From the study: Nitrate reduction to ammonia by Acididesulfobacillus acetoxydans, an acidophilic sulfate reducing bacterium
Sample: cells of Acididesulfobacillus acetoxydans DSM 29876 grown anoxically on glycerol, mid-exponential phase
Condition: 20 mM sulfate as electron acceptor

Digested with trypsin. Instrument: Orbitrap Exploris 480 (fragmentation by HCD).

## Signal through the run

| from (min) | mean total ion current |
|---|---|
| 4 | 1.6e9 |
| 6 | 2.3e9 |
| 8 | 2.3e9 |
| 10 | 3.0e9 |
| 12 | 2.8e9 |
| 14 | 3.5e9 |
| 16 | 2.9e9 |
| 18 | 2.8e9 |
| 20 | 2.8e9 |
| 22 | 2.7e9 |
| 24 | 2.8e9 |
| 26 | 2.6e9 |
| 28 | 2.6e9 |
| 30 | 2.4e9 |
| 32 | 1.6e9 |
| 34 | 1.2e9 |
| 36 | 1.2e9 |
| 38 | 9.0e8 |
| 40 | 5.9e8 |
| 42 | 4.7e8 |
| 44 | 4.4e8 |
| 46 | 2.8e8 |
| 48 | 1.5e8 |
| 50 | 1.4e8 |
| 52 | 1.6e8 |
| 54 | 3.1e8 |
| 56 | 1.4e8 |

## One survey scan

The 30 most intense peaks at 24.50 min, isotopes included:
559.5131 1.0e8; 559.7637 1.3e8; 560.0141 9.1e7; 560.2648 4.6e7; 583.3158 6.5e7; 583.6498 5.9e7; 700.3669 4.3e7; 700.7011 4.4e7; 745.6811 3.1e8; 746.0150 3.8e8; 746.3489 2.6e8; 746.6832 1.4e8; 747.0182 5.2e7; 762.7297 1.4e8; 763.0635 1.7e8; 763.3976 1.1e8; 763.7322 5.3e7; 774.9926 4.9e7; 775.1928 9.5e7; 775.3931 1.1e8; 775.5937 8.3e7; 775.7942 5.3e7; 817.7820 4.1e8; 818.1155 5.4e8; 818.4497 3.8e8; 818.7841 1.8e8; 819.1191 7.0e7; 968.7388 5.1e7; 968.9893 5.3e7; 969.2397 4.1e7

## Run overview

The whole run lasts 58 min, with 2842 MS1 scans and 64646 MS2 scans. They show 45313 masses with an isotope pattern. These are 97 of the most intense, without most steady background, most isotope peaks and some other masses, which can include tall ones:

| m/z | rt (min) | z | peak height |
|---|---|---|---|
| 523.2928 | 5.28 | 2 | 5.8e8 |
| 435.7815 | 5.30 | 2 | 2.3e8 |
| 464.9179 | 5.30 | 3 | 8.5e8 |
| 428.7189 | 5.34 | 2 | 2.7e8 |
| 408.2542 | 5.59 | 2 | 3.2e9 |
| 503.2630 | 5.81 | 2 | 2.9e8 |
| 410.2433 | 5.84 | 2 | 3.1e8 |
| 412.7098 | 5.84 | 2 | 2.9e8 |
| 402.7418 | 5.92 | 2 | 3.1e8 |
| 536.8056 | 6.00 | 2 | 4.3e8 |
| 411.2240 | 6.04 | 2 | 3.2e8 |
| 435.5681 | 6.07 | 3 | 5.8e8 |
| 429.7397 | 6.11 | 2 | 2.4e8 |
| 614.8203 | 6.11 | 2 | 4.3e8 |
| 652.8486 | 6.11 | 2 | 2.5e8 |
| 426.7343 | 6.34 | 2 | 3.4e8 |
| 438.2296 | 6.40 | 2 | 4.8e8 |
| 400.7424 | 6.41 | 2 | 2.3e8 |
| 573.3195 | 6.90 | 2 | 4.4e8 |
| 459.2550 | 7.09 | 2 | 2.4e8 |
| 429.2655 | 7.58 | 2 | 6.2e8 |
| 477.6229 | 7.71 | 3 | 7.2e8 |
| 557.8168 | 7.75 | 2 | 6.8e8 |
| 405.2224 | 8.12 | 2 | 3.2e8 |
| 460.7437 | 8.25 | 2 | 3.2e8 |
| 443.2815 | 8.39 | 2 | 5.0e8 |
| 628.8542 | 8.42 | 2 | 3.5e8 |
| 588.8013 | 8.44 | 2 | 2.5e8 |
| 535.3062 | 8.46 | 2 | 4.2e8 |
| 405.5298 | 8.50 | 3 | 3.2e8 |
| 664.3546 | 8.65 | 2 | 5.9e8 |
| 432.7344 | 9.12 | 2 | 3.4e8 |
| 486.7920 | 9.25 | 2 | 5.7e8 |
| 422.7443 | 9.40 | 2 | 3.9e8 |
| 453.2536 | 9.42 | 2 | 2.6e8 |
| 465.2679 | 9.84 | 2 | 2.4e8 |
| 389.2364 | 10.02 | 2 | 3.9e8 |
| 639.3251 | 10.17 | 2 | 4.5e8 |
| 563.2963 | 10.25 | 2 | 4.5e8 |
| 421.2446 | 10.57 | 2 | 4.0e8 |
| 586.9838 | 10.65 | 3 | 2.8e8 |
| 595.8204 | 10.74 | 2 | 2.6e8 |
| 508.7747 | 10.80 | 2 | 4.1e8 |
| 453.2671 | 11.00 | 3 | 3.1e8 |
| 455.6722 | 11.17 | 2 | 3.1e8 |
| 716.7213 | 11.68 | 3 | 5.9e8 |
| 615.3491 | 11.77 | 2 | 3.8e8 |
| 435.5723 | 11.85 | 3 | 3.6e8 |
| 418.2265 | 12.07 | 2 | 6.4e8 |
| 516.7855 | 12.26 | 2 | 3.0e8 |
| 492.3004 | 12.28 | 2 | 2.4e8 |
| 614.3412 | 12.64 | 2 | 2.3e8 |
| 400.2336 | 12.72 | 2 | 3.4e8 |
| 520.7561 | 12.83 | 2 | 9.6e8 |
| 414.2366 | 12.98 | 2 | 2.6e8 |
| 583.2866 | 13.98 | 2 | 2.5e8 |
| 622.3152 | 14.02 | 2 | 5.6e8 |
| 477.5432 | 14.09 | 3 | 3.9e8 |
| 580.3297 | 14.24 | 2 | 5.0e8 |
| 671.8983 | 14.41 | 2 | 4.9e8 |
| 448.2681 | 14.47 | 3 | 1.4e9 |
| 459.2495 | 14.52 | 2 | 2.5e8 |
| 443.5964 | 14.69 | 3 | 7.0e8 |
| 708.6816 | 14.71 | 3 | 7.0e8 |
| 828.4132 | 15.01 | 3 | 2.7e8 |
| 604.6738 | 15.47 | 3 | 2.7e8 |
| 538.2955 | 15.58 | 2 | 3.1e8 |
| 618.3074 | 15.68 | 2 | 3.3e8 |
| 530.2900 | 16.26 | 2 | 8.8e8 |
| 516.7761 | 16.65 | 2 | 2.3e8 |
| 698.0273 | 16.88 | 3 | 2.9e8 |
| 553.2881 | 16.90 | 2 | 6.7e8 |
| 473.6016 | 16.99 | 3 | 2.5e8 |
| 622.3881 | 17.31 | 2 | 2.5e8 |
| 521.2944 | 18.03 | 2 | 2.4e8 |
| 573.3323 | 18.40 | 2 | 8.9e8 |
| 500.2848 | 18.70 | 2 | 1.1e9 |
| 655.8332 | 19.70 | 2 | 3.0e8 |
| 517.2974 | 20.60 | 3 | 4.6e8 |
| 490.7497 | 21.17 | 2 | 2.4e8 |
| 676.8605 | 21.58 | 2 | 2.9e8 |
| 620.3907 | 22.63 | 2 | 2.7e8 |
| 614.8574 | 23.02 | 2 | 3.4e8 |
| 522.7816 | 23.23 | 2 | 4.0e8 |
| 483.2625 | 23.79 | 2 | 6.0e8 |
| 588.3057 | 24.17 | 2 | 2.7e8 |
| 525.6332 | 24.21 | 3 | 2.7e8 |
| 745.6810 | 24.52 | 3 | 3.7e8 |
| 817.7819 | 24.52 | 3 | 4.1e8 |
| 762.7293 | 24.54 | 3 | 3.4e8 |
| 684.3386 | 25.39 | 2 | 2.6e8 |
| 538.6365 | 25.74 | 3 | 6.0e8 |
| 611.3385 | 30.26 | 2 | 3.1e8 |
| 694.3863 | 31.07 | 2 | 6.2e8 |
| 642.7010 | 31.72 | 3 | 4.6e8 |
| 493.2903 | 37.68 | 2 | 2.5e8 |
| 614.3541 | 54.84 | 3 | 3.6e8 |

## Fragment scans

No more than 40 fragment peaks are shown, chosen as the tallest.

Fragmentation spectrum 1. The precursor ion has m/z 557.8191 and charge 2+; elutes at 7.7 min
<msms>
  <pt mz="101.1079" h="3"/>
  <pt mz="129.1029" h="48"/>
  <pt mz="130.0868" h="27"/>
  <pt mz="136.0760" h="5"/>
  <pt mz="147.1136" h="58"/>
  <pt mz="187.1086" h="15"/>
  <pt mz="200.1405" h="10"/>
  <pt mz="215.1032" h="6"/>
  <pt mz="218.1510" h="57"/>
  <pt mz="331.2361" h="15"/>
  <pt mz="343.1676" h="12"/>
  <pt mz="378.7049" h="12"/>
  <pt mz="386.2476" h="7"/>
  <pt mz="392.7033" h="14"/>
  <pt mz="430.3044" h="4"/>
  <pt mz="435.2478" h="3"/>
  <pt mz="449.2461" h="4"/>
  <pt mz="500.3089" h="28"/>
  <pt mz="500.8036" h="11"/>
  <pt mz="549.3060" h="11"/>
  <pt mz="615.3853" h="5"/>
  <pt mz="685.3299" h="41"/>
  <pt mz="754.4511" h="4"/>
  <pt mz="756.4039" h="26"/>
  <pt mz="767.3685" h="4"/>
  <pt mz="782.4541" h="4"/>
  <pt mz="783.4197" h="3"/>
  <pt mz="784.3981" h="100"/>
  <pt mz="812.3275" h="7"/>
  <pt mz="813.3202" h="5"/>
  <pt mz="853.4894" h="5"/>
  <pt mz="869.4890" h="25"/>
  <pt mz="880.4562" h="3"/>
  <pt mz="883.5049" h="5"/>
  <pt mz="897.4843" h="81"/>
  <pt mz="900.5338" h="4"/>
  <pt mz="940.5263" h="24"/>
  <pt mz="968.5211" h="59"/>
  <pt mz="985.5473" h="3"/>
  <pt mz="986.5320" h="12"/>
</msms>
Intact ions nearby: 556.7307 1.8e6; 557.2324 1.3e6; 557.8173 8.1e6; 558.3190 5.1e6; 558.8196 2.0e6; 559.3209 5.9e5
Plausible peptides: {"DVERGQVLAK": "very strong"}
Assignments:
m/z 101.11: imm. K
m/z 129.10: y1-H2O+
m/z 130.09: y1-NH3+
m/z 147.11: y1+
m/z 187.11: a2+
m/z 200.14: y2-H2O+
m/z 215.10: b2+
m/z 218.15: y2+
m/z 331.24: y3+
m/z 343.17: b6++
m/z 386.25: y7++
m/z 392.70: b7++
m/z 430.30: y4+
m/z 449.25: b8++
m/z 500.31: y9++
m/z 549.31: p-NH3++
m/z 615.39: y6+
m/z 685.33: b6+
m/z 756.40: a7+
m/z 767.37: b7-NH3+
m/z 784.40: b7+
m/z 869.49: a8+
m/z 880.46: b8-NH3+
m/z 883.50: y8-NH3+
m/z 897.48: b8+
m/z 900.53: y8+
m/z 940.53: a9+
m/z 968.52: b9+

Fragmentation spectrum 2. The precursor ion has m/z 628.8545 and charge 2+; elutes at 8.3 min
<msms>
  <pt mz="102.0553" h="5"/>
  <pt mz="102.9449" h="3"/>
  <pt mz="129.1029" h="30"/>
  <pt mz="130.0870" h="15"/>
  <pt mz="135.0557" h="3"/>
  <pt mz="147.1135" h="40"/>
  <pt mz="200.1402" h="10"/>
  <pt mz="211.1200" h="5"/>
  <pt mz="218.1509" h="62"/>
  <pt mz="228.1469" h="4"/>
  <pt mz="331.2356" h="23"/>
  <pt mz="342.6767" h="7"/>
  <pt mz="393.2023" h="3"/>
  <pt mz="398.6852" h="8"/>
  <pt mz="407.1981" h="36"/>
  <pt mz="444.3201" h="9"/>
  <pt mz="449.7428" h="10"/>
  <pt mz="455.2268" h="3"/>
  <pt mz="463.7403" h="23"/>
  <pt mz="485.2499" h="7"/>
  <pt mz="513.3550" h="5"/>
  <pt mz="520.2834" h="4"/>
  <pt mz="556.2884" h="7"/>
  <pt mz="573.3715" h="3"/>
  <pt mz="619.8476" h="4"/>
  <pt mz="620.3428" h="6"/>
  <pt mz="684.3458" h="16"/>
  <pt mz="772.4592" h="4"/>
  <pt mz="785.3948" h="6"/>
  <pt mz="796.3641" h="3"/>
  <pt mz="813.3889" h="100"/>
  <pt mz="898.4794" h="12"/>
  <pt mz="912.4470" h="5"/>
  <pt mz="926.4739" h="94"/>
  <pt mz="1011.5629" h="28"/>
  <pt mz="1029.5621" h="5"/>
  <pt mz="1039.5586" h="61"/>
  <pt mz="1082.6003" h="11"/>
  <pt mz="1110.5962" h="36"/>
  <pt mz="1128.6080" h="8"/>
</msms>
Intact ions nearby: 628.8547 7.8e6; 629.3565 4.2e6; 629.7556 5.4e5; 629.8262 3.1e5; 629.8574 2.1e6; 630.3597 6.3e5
Plausible peptides: {"ARQEAQEIIAK": "very strong"}
Assignments:
m/z 102.06: imm. E
m/z 129.10: y1-H2O+
m/z 130.09: y1-NH3+
m/z 147.11: y1+
m/z 200.14: y2-H2O+
m/z 211.12: b2-NH3+
m/z 218.15: y2+
m/z 228.15: b2+
m/z 331.24: y3+
m/z 342.68: b6++
m/z 398.69: b7-NH3++
m/z 407.20: b7++
m/z 444.32: y4+
m/z 455.23: b8-NH3++
m/z 463.74: b8++
m/z 485.25: b4+
m/z 520.28: b9++
m/z 556.29: b5+
m/z 619.85: p-H2O++
m/z 620.34: p-NH3++
m/z 684.35: b6+
m/z 772.46: y7+
m/z 785.39: a7+
m/z 796.36: b7-NH3+
m/z 813.39: b7+
m/z 898.48: a8+
m/z 926.47: b8+
m/z 1011.56: a9+
m/z 1029.56: y9+
m/z 1039.56: b9+
m/z 1082.60: a10+
m/z 1110.60: b10+

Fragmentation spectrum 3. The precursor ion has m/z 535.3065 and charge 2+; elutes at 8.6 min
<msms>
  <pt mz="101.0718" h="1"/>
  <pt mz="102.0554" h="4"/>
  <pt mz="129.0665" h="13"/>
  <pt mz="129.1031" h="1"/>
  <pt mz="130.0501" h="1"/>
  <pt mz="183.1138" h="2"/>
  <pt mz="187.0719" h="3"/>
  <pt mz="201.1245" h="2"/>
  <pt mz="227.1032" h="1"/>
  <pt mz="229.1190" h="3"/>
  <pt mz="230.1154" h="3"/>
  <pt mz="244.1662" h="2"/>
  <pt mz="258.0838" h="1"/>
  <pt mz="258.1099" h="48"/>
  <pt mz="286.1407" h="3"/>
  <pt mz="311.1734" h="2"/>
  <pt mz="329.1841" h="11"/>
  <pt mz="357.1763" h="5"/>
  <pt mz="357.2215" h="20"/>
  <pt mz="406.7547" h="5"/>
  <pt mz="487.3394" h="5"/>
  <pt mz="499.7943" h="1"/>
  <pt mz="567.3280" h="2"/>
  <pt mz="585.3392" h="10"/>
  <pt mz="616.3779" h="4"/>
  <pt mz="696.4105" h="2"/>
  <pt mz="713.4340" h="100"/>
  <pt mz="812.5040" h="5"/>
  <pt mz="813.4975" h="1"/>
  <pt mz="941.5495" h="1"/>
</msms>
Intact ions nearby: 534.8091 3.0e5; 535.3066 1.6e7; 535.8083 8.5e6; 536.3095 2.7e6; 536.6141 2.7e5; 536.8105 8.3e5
Plausible peptides: {"AGEVPEAIRK": "very strong"}
Assignments:
m/z 101.07: a2+
m/z 102.06: imm. E
m/z 129.07: b2+
m/z 129.10: y1-H2O+
m/z 187.07: int GE
m/z 201.12: int EV-CO
m/z 227.10: int PE
m/z 229.12: int EV
m/z 230.12: a3+
m/z 258.11: b3+
m/z 286.14: int GEV
m/z 329.18: a4+
m/z 357.18: b4+
m/z 357.22: y6++
m/z 406.75: y7++
m/z 487.34: y4+
m/z 499.79: y9++
m/z 567.33: int PEAIR
m/z 616.38: y5+
m/z 696.41: y6-NH3+
m/z 713.43: y6+
m/z 812.50: y7+
m/z 941.55: y8+

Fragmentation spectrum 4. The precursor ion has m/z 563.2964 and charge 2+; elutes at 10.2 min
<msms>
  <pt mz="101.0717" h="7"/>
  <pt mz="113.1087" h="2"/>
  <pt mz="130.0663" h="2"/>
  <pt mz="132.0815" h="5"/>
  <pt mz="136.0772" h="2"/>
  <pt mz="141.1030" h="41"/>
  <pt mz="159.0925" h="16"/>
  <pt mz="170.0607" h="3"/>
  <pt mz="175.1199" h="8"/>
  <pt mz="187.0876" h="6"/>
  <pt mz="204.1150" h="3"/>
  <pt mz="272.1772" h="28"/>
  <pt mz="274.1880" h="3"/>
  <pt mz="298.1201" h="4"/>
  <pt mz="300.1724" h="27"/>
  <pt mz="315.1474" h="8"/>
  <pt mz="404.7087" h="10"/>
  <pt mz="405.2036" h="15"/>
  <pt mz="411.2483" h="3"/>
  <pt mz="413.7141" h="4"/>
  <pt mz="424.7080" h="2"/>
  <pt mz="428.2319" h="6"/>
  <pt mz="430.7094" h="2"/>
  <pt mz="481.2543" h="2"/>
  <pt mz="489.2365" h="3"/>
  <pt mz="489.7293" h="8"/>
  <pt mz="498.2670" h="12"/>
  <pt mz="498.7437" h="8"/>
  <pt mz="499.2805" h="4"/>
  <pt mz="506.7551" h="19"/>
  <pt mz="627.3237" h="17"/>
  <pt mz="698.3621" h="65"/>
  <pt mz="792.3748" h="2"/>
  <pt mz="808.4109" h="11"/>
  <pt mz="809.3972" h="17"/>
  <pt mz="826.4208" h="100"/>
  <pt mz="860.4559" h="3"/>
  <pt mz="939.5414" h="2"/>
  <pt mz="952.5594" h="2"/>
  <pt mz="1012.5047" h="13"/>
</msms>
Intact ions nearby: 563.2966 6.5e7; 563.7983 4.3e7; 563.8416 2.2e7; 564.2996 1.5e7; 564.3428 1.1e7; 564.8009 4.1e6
Plausible peptides: {"IWQAESHVR": "very strong"}
Assignments:
m/z 101.07: imm. Q
m/z 159.09: imm. W
m/z 175.12: y1+
m/z 272.18: a2+
m/z 274.19: y2+
m/z 300.17: b2+
m/z 315.15: int WQ
m/z 404.71: y7-H2O++
m/z 405.20: y7-NH3++
m/z 411.25: y3+
m/z 413.71: y7++
m/z 428.23: b3+
m/z 481.25: b4-H2O+
m/z 506.76: y8++
m/z 627.32: y5+
m/z 698.36: y6+
m/z 808.41: y7-H2O+
m/z 809.40: y7-NH3+
m/z 826.42: y7+
m/z 1012.50: y8+

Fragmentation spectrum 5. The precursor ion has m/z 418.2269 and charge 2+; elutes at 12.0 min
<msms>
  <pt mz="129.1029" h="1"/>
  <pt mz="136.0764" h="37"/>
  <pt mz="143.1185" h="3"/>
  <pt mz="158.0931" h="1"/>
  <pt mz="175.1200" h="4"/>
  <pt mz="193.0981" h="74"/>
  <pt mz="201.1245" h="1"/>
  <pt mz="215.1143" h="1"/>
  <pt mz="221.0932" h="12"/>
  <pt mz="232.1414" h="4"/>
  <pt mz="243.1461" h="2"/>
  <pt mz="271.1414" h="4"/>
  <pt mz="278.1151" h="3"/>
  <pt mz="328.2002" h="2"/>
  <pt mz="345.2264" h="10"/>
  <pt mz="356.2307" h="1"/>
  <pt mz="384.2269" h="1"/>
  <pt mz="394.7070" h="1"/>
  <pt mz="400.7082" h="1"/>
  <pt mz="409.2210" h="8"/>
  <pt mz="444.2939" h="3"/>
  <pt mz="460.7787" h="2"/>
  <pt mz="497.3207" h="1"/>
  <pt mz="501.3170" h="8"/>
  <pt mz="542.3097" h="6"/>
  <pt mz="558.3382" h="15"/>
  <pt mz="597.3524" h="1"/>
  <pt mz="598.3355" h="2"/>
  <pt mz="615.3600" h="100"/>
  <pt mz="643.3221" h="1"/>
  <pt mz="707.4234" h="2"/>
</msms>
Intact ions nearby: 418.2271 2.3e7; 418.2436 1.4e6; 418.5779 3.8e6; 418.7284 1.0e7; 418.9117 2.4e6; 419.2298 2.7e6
Plausible peptides: {"GYGGGVIGR": "very strong"}
Assignments:
m/z 136.08: imm. Y
m/z 158.09: y1-NH3+
m/z 175.12: y1+
m/z 193.10: a2+
m/z 215.11: y2-NH3+
m/z 221.09: b2+
m/z 232.14: y2+
m/z 271.14: int GGGV
m/z 278.12: b3+
m/z 328.20: y3-NH3+
m/z 345.23: y3+
m/z 409.22: p-H2O++
m/z 444.29: y4+
m/z 501.32: y5+
m/z 558.34: y6+
m/z 598.34: y7-NH3+
m/z 615.36: y7+
m/z 643.32: b8-H2O+

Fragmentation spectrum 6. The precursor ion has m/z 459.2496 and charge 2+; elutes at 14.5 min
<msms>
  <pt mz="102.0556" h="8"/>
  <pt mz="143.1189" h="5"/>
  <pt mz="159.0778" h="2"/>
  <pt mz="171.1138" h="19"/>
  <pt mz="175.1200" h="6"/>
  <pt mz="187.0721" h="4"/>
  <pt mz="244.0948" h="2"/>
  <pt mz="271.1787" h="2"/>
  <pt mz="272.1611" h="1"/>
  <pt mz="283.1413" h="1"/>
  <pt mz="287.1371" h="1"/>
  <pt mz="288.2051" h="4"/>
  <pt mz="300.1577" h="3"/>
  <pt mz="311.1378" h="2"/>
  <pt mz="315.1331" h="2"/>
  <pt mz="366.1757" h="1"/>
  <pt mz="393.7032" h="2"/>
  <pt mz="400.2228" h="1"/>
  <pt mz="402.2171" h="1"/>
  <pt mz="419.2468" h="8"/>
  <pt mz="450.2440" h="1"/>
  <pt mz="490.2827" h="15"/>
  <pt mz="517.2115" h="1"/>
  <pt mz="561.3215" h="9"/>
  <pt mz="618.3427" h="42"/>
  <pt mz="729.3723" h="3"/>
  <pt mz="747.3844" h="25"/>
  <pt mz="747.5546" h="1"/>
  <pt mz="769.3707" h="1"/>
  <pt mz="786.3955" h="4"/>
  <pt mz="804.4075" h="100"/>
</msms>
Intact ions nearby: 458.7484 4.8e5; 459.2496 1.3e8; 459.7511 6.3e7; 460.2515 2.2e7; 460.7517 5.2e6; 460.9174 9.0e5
Plausible peptides: {"IGEGAAMIR": "very strong"}
Assignments:
m/z 102.06: imm. E
m/z 143.12: a2+
m/z 159.08: int GE-CO
m/z 171.11: b2+
m/z 175.12: y1+
m/z 187.07: int GE
m/z 244.09: int GEG
m/z 271.18: y2-NH3+
m/z 272.16: a3+
m/z 288.21: y2+
m/z 300.16: b3+
m/z 315.13: int GEGA
m/z 393.70: y8-H2O++
m/z 402.22: y3-NH3+
m/z 419.25: y3+
m/z 450.24: p-H2O++
m/z 490.28: y4+
m/z 561.32: y5+
m/z 618.34: y6+
m/z 729.37: y7-H2O+
m/z 747.38: y7+
m/z 786.40: y8-H2O+
m/z 804.41: y8+

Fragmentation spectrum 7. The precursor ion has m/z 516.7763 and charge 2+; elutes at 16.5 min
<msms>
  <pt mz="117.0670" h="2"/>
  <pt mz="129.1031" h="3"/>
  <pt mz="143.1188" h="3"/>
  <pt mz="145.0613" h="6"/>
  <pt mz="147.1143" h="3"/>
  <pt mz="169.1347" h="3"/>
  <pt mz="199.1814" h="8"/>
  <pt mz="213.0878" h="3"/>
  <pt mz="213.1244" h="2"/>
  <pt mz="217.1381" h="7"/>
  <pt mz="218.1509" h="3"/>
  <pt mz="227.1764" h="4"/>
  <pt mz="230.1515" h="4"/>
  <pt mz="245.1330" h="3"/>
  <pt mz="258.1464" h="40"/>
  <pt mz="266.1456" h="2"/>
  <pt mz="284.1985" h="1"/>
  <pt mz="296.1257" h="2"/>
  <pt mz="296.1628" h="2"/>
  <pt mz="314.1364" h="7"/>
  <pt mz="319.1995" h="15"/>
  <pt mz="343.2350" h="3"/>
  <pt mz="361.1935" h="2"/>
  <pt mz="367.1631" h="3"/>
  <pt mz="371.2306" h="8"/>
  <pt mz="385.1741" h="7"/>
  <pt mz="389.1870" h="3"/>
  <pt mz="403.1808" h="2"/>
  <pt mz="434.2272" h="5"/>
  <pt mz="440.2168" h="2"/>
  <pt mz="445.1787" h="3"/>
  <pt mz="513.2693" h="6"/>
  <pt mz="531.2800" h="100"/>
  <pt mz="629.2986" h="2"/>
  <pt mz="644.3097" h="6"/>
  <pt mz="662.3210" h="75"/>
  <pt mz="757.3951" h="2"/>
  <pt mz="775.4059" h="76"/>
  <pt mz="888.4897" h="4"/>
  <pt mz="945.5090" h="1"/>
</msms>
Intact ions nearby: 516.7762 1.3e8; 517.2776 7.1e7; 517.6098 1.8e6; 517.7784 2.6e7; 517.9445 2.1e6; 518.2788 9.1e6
Plausible peptides: {"SGIIMPDTAK": "very strong"}
Assignments:
m/z 117.07: a2+
m/z 129.10: y1-H2O+
m/z 145.06: b2+
m/z 147.11: y1+
m/z 199.18: int II-CO
m/z 213.09: int PD
m/z 217.14: int IM-CO
m/z 218.15: y2+
m/z 227.18: int II
m/z 230.15: a3+
m/z 245.13: int IM
m/z 258.15: b3+
m/z 266.15: y5++
m/z 284.20: int GII
m/z 296.13: int PDT-H2O
m/z 314.14: int PDT
m/z 319.20: y3+
m/z 343.24: a4+
m/z 371.23: b4+
m/z 385.17: int PDTA
m/z 434.23: y4+
m/z 445.18: int MPDT
m/z 513.27: y5-H2O+
m/z 531.28: y5+
m/z 644.31: y6-H2O+
m/z 662.32: y6+
m/z 757.40: y7-H2O+
m/z 775.41: y7+
m/z 888.49: y8+
m/z 945.51: y9+

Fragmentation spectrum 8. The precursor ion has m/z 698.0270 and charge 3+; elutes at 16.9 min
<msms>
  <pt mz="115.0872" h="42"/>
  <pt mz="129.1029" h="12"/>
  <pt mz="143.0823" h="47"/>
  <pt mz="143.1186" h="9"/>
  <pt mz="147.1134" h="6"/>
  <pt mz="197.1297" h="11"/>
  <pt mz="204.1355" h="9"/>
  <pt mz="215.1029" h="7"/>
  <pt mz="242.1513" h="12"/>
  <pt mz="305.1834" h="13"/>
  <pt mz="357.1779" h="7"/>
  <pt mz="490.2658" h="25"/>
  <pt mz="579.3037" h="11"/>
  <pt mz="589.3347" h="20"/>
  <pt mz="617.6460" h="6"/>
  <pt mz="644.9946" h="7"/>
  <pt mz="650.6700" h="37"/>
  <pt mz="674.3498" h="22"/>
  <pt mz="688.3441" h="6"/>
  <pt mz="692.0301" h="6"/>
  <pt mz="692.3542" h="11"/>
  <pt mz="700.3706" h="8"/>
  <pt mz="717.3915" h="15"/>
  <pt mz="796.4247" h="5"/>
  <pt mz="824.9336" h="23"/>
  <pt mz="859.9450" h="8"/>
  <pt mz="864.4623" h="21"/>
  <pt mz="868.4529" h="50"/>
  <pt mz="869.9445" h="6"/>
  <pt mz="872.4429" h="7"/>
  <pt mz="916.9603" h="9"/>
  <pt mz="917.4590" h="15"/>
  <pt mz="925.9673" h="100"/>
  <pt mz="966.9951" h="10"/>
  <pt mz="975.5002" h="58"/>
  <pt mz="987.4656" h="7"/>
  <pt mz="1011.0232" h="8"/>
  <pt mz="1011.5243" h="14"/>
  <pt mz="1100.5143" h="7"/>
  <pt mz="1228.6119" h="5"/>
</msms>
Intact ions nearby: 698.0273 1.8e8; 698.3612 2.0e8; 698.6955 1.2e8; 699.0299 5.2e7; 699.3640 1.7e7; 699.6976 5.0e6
Plausible peptides: {"AAVDSGWREQKFQVGQTGK": "very strong"}
Assignments:
m/z 115.09: a2+
m/z 129.10: y1-H2O+
m/z 143.08: b2+
m/z 147.11: y1+
m/z 204.14: y2+
m/z 215.10: int VD
m/z 242.15: b3+
m/z 305.18: y3+
m/z 357.18: b4+
m/z 490.27: y5+
m/z 589.33: y6+
m/z 617.65: y16+++
m/z 650.67: y17+++
m/z 674.35: y18+++
m/z 688.34: b12++
m/z 692.03: p-H2O+++
m/z 692.35: p-NH3+++
m/z 700.37: y7-NH3+
m/z 717.39: y7+
m/z 796.42: y13++
m/z 824.93: y14++
m/z 859.95: y15-NH3++
m/z 864.46: y8+
m/z 868.45: y15++
m/z 916.96: y16-H2O++
m/z 917.46: y16-NH3++
m/z 925.97: y16++
m/z 967.00: y17-NH3++
m/z 975.50: y17++
m/z 1011.02: y18++
m/z 1011.52: y18++ 13C
m/z 1100.51: b10+
m/z 1228.61: b11+

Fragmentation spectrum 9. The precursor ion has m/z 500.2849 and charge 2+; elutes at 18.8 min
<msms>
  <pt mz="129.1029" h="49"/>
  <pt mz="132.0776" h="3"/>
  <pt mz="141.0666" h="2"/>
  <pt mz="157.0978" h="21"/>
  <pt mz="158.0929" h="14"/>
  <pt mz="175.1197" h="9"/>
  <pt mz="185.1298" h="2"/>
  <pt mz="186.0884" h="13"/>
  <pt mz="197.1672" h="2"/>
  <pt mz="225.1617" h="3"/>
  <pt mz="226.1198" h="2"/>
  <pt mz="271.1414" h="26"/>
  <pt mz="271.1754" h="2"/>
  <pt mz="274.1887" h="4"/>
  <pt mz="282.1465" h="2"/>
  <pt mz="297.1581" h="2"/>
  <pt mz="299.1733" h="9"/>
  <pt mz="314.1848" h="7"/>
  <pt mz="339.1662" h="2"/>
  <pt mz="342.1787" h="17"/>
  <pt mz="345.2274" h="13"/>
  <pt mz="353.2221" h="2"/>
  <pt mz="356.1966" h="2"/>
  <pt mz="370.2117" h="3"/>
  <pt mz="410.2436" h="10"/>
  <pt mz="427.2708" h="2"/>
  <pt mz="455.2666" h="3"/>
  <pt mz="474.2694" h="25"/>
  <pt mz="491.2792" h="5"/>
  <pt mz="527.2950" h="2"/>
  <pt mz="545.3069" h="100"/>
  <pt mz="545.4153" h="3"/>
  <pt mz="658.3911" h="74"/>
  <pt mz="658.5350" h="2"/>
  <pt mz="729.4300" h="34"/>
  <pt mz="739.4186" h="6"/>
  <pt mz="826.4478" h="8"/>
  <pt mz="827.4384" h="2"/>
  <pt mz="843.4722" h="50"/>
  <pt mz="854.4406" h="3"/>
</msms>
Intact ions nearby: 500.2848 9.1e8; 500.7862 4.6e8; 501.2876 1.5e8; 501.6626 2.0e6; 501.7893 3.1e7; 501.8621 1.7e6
Plausible peptides: {"GVNALAEAVR": "very strong"}
Assignments:
m/z 129.10: a2+
m/z 157.10: b2+
m/z 158.09: y1-NH3+
m/z 175.12: y1+
m/z 185.13: int AL
m/z 186.09: int NA
m/z 271.14: b3+
m/z 274.19: y2+
m/z 299.17: int NAL
m/z 314.18: a4+
m/z 342.18: b4+
m/z 345.23: y3+
m/z 370.21: int NALA
m/z 427.27: a5+
m/z 455.27: b5+
m/z 474.27: y4+
m/z 491.28: p-H2O++
m/z 527.30: y5-H2O+
m/z 545.31: y5+
m/z 658.39: y6+
m/z 729.43: y7+
m/z 826.45: y8-NH3+
m/z 843.47: y8+

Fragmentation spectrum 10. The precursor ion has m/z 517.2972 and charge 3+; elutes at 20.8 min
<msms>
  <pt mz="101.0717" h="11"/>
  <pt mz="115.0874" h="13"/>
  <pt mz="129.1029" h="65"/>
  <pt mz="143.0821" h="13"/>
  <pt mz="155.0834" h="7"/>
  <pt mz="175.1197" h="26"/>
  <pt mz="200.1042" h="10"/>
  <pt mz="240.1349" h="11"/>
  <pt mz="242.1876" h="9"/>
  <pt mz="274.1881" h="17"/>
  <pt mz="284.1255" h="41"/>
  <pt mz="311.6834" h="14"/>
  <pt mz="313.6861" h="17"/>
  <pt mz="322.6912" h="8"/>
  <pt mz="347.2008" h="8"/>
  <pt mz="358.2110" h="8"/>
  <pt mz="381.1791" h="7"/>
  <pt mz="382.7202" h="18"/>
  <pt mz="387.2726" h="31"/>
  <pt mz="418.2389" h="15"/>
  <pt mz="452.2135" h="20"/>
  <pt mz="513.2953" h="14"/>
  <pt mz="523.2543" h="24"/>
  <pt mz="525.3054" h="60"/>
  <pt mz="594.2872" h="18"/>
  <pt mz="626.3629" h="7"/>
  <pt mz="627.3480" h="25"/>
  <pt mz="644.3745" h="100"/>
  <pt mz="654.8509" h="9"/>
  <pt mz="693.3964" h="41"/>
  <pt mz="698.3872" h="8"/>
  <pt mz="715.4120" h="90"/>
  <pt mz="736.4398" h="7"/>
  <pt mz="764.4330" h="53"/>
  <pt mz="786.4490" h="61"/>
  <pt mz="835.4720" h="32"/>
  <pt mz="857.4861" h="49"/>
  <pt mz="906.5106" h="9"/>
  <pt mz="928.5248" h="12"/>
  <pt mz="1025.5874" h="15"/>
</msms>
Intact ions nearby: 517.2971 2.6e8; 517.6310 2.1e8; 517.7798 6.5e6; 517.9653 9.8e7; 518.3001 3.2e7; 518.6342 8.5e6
Plausible peptides: {"KIPGEPAAAAQELVR": "very strong"}
Assignments:
m/z 101.07: imm. Q
m/z 115.09: int AA-CO
m/z 143.08: int AA
m/z 155.08: int PG
m/z 175.12: y1+
m/z 200.10: int AQ
m/z 240.13: int PAA
m/z 242.19: b2+
m/z 274.19: y2+
m/z 284.13: int PGE
m/z 311.68: b6++
m/z 313.69: y5-H2O++
m/z 322.69: y5++
m/z 347.20: b7++
m/z 358.21: y6++
m/z 381.18: int PGEP
m/z 382.72: b8++
m/z 387.27: y3+
m/z 418.24: b9++
m/z 452.21: int PGEPA
m/z 513.30: y10++
m/z 523.25: int PGEPAA
m/z 525.31: b5+
m/z 626.36: y5-H2O+
m/z 627.35: y5-NH3+
m/z 644.37: y5+
m/z 654.85: y13++
m/z 693.40: b7+
m/z 698.39: y6-NH3+
m/z 715.41: y6+
m/z 736.44: a8+
m/z 764.43: b8+
m/z 786.45: y7+
m/z 835.47: b9+
m/z 857.49: y8+
m/z 906.51: b10+
m/z 928.52: y9+
m/z 1025.59: y10+

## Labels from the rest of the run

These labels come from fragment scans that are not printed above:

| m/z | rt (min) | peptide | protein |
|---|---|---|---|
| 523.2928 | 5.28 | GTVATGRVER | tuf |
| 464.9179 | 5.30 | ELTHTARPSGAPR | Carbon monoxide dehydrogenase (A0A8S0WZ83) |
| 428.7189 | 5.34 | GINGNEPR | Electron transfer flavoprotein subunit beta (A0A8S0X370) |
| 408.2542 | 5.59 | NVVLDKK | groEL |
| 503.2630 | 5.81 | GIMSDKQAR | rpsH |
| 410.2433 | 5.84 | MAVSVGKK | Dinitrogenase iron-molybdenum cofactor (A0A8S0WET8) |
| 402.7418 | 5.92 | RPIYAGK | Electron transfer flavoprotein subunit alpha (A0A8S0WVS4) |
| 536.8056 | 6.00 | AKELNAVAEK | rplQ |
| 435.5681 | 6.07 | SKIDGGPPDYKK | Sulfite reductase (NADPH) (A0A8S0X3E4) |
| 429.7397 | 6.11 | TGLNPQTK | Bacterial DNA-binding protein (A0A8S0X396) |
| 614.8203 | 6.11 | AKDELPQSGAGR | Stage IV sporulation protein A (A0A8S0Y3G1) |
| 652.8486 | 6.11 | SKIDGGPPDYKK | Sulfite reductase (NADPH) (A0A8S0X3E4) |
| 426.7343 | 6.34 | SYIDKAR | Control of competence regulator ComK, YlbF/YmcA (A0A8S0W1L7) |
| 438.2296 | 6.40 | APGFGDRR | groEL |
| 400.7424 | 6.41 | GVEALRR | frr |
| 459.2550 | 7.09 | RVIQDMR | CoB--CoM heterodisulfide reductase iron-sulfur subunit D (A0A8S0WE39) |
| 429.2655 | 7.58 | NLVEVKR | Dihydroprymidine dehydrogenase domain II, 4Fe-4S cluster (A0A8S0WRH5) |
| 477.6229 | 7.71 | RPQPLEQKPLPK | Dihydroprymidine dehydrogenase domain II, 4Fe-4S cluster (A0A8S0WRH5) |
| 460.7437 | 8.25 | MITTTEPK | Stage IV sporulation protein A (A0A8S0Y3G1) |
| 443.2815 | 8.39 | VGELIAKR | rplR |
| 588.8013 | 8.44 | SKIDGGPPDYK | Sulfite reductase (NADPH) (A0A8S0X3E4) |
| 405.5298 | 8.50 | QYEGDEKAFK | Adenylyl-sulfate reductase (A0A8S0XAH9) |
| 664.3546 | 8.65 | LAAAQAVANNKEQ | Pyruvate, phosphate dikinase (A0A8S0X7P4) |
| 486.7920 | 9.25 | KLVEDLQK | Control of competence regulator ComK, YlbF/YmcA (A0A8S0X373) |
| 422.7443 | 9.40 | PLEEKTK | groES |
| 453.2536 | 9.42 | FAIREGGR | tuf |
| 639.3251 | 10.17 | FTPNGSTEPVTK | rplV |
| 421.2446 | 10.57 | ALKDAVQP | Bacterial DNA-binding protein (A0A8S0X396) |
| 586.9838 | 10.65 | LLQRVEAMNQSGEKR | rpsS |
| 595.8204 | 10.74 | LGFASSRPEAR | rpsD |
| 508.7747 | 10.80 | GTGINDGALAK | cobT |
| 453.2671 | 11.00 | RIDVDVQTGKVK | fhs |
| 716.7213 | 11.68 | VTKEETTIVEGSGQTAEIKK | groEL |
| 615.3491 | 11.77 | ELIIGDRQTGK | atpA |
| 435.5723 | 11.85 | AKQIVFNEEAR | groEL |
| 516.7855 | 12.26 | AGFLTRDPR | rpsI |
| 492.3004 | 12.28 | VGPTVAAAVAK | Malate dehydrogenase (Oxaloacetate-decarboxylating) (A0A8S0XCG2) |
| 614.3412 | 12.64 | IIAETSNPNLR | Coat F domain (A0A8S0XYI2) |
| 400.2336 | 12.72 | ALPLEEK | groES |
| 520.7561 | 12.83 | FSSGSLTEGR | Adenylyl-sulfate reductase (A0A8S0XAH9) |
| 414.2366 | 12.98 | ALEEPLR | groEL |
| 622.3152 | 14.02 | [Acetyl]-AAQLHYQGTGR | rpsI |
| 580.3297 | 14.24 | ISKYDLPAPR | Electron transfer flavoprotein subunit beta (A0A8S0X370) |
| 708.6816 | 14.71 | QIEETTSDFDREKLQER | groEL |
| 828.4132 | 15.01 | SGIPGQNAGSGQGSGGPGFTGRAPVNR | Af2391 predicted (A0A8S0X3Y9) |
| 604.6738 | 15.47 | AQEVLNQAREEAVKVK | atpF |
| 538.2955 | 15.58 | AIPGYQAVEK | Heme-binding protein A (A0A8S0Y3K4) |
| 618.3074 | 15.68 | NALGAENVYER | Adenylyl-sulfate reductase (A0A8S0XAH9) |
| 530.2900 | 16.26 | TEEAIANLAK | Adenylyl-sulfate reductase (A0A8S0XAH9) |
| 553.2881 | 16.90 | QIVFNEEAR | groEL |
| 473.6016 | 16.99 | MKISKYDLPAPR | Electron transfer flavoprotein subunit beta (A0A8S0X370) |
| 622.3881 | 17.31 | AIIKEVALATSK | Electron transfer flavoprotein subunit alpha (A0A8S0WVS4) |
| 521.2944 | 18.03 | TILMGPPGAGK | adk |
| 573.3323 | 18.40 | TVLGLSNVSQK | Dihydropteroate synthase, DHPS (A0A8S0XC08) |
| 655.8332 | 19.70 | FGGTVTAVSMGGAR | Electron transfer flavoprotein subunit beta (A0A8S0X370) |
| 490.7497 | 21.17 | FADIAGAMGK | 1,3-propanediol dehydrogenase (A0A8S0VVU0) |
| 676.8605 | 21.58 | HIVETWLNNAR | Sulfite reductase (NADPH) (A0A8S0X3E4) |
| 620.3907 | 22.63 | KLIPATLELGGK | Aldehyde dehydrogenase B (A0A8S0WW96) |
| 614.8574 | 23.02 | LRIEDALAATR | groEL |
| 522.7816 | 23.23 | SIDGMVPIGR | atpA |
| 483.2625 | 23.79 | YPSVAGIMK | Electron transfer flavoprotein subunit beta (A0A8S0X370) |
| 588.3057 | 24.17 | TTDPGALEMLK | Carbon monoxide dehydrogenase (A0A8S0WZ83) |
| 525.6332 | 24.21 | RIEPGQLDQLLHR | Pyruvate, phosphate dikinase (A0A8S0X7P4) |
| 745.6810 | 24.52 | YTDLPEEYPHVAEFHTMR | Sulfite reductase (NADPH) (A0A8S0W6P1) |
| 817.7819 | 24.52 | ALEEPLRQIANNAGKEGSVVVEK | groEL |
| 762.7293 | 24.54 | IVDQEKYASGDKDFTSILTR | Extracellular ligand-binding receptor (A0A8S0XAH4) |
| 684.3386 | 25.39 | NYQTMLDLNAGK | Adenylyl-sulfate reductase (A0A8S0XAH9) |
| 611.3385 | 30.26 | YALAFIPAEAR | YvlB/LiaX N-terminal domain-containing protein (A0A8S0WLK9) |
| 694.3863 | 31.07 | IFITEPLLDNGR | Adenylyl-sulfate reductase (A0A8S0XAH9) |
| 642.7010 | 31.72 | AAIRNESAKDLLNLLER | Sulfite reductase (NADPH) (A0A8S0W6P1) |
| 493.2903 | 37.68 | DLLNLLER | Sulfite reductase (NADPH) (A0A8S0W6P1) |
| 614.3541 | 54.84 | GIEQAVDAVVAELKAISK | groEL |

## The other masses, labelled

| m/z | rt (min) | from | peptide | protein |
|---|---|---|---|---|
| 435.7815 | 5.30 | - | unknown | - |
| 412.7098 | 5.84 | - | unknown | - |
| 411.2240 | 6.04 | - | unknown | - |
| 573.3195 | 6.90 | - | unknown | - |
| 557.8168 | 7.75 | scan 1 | DVERGQVLAK | tuf |
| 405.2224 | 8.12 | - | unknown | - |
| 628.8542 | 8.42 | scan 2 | ARQEAQEIIAK | atpF |
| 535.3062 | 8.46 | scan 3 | AGEVPEAIRK | rpsE |
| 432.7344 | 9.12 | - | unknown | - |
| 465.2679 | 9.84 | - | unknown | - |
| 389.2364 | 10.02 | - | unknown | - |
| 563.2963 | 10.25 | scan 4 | IWQAESHVR | Adenylyl-sulfate reductase (A0A8S0XAH9) |
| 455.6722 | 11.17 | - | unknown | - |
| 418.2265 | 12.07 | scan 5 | GYGGGVIGR | Sulfite reductase (NADPH) (A0A8S0W6P1) |
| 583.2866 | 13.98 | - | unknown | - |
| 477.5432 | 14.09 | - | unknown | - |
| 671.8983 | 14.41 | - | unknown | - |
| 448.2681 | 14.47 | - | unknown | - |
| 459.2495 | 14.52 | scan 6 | IGEGAAMIR | pdxS |
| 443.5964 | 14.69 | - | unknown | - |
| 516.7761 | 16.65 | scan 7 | SGIIMPDTAK | groES |
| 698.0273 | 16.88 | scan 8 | AAVDSGWREQKFQVGQTGK | Electron transfer flavoprotein subunit alpha (A0A8S0WVS4) |
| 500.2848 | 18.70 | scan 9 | GVNALAEAVR | groEL |
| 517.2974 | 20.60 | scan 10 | KIPGEPAAAAQELVR | Electron transfer flavoprotein subunit beta (A0A8S0X370) |
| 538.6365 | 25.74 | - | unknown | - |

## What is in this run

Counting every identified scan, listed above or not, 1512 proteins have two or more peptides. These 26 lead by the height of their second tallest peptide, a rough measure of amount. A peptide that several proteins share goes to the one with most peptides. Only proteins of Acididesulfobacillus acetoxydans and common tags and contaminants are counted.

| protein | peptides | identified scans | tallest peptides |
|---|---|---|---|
| Chaperonin GroEL (groEL, A0A8S0XW11) | 99 | 832 | 3.2e9 1.1e9 7.0e8 |
| Adenylyl-sulfate reductase (DEACI_0465, A0A8S0XAH9) | 77 | 414 | 9.6e8 8.8e8 6.2e8 |
| Dihydroprymidine dehydrogenase domain II, 4Fe-4S cluster (DEACI_4127, A0A8S0WRH5) | 70 | 208 | 7.2e8 6.2e8 8.7e7 |
| Elongation factor Tu (tuf, A0A8S0W6T7) | 27 | 328 | 6.8e8 5.8e8 2.6e8 |
| Electron transfer flavoprotein subunit beta (DEACI_0459, A0A8S0X370) | 34 | 341 | 6.0e8 5.0e8 4.6e8 |
| Sulfite reductase (NADPH) (DEACI_0668, A0A8S0W6P1) | 37 | 289 | 6.4e8 4.6e8 3.7e8 |
| ATP synthase subunit alpha (atpA, A0A8S0W1Q7) | 31 | 118 | 4.0e8 3.8e8 2.2e8 |
| Co-chaperonin GroES (groES, A0A8S0XB40) | 29 | 120 | 3.9e8 3.4e8 2.3e8 |
| Stage IV sporulation protein A (DEACI_2607, A0A8S0Y3G1) | 46 | 197 | 4.3e8 3.2e8 1.3e8 |
| Small ribosomal subunit protein uS9 (rpsI, A0A8S0W201) | 21 | 50 | 5.6e8 3.0e8 1.9e8 |
| Electron transfer flavoprotein subunit alpha (DEACI_0460, A0A8S0WVS4) | 37 | 317 | 3.1e8 2.9e8 2.5e8 |
| Sulfite reductase (NADPH) (DEACI_0669, A0A8S0X3E4) | 34 | 158 | 5.8e8 2.9e8 2.5e8 |
| Carbon monoxide dehydrogenase (DEACI_1305, A0A8S0WZ83) | 45 | 377 | 8.5e8 2.7e8 2.0e8 |
| Pyruvate, phosphate dikinase (DEACI_1288, A0A8S0X7P4) | 39 | 80 | 5.9e8 2.7e8 6.9e7 |
| ATP synthase subunit b (atpF, A0A8S0X330) | 17 | 39 | 3.5e8 2.7e8 1.5e8 |
| Bacterial DNA-binding protein (DEACI_0534, A0A8S0X396) | 13 | 80 | 4.0e8 2.4e8 1.2e8 |
| Nicotinate-nucleotide--dimethylbenzimidazole phosphoribosyltransferase (cobT, A0A8S0XBY8) | 17 | 70 | 4.1e8 2.3e8 6.8e7 |
| Small ribosomal subunit protein uS4 (rpsD, A0A8S0XVB0) | 21 | 60 | 2.6e8 2.1e8 4.6e7 |
| CoB--CoM heterodisulfide reductase 1 iron-sulfur subunit A (DEACI_0457, A0A8S0W1S7) | 38 | 94 | 2.2e8 2.0e8 1.5e8 |
| Methylenetetrahydrofolate reductase (DEACI_0514, A0A8S0X389) | 27 | 96 | 2.1e8 1.9e8 1.1e8 |
| Formate--tetrahydrofolate ligase (fhs, A0A8S0VVP6) | 47 | 668 | 3.1e8 1.8e8 1.2e8 |
| Sulfate adenylyltransferase (sat, A0A8S0WL52) | 37 | 374 | 2.2e8 1.7e8 1.5e8 |
| Pyridoxal 5'-phosphate synthase subunit PdxS (pdxS, A0A8S0XAI0) | 18 | 74 | 2.5e8 1.5e8 1.0e8 |
| Large ribosomal subunit protein uL5 (rplE, A0A8S0VVW0) | 19 | 53 | 2.3e8 1.4e8 2.7e7 |
| Putative K(+)-stimulated pyrophosphate-energized sodium pump (hppA, A0A8S0VVN1) | 16 | 27 | 1.6e8 1.4e8 1.8e7 |
| Elongation factor G (fusA, A0A8S0W1Y7) | 45 | 119 | 1.9e8 1.3e8 1.0e8 |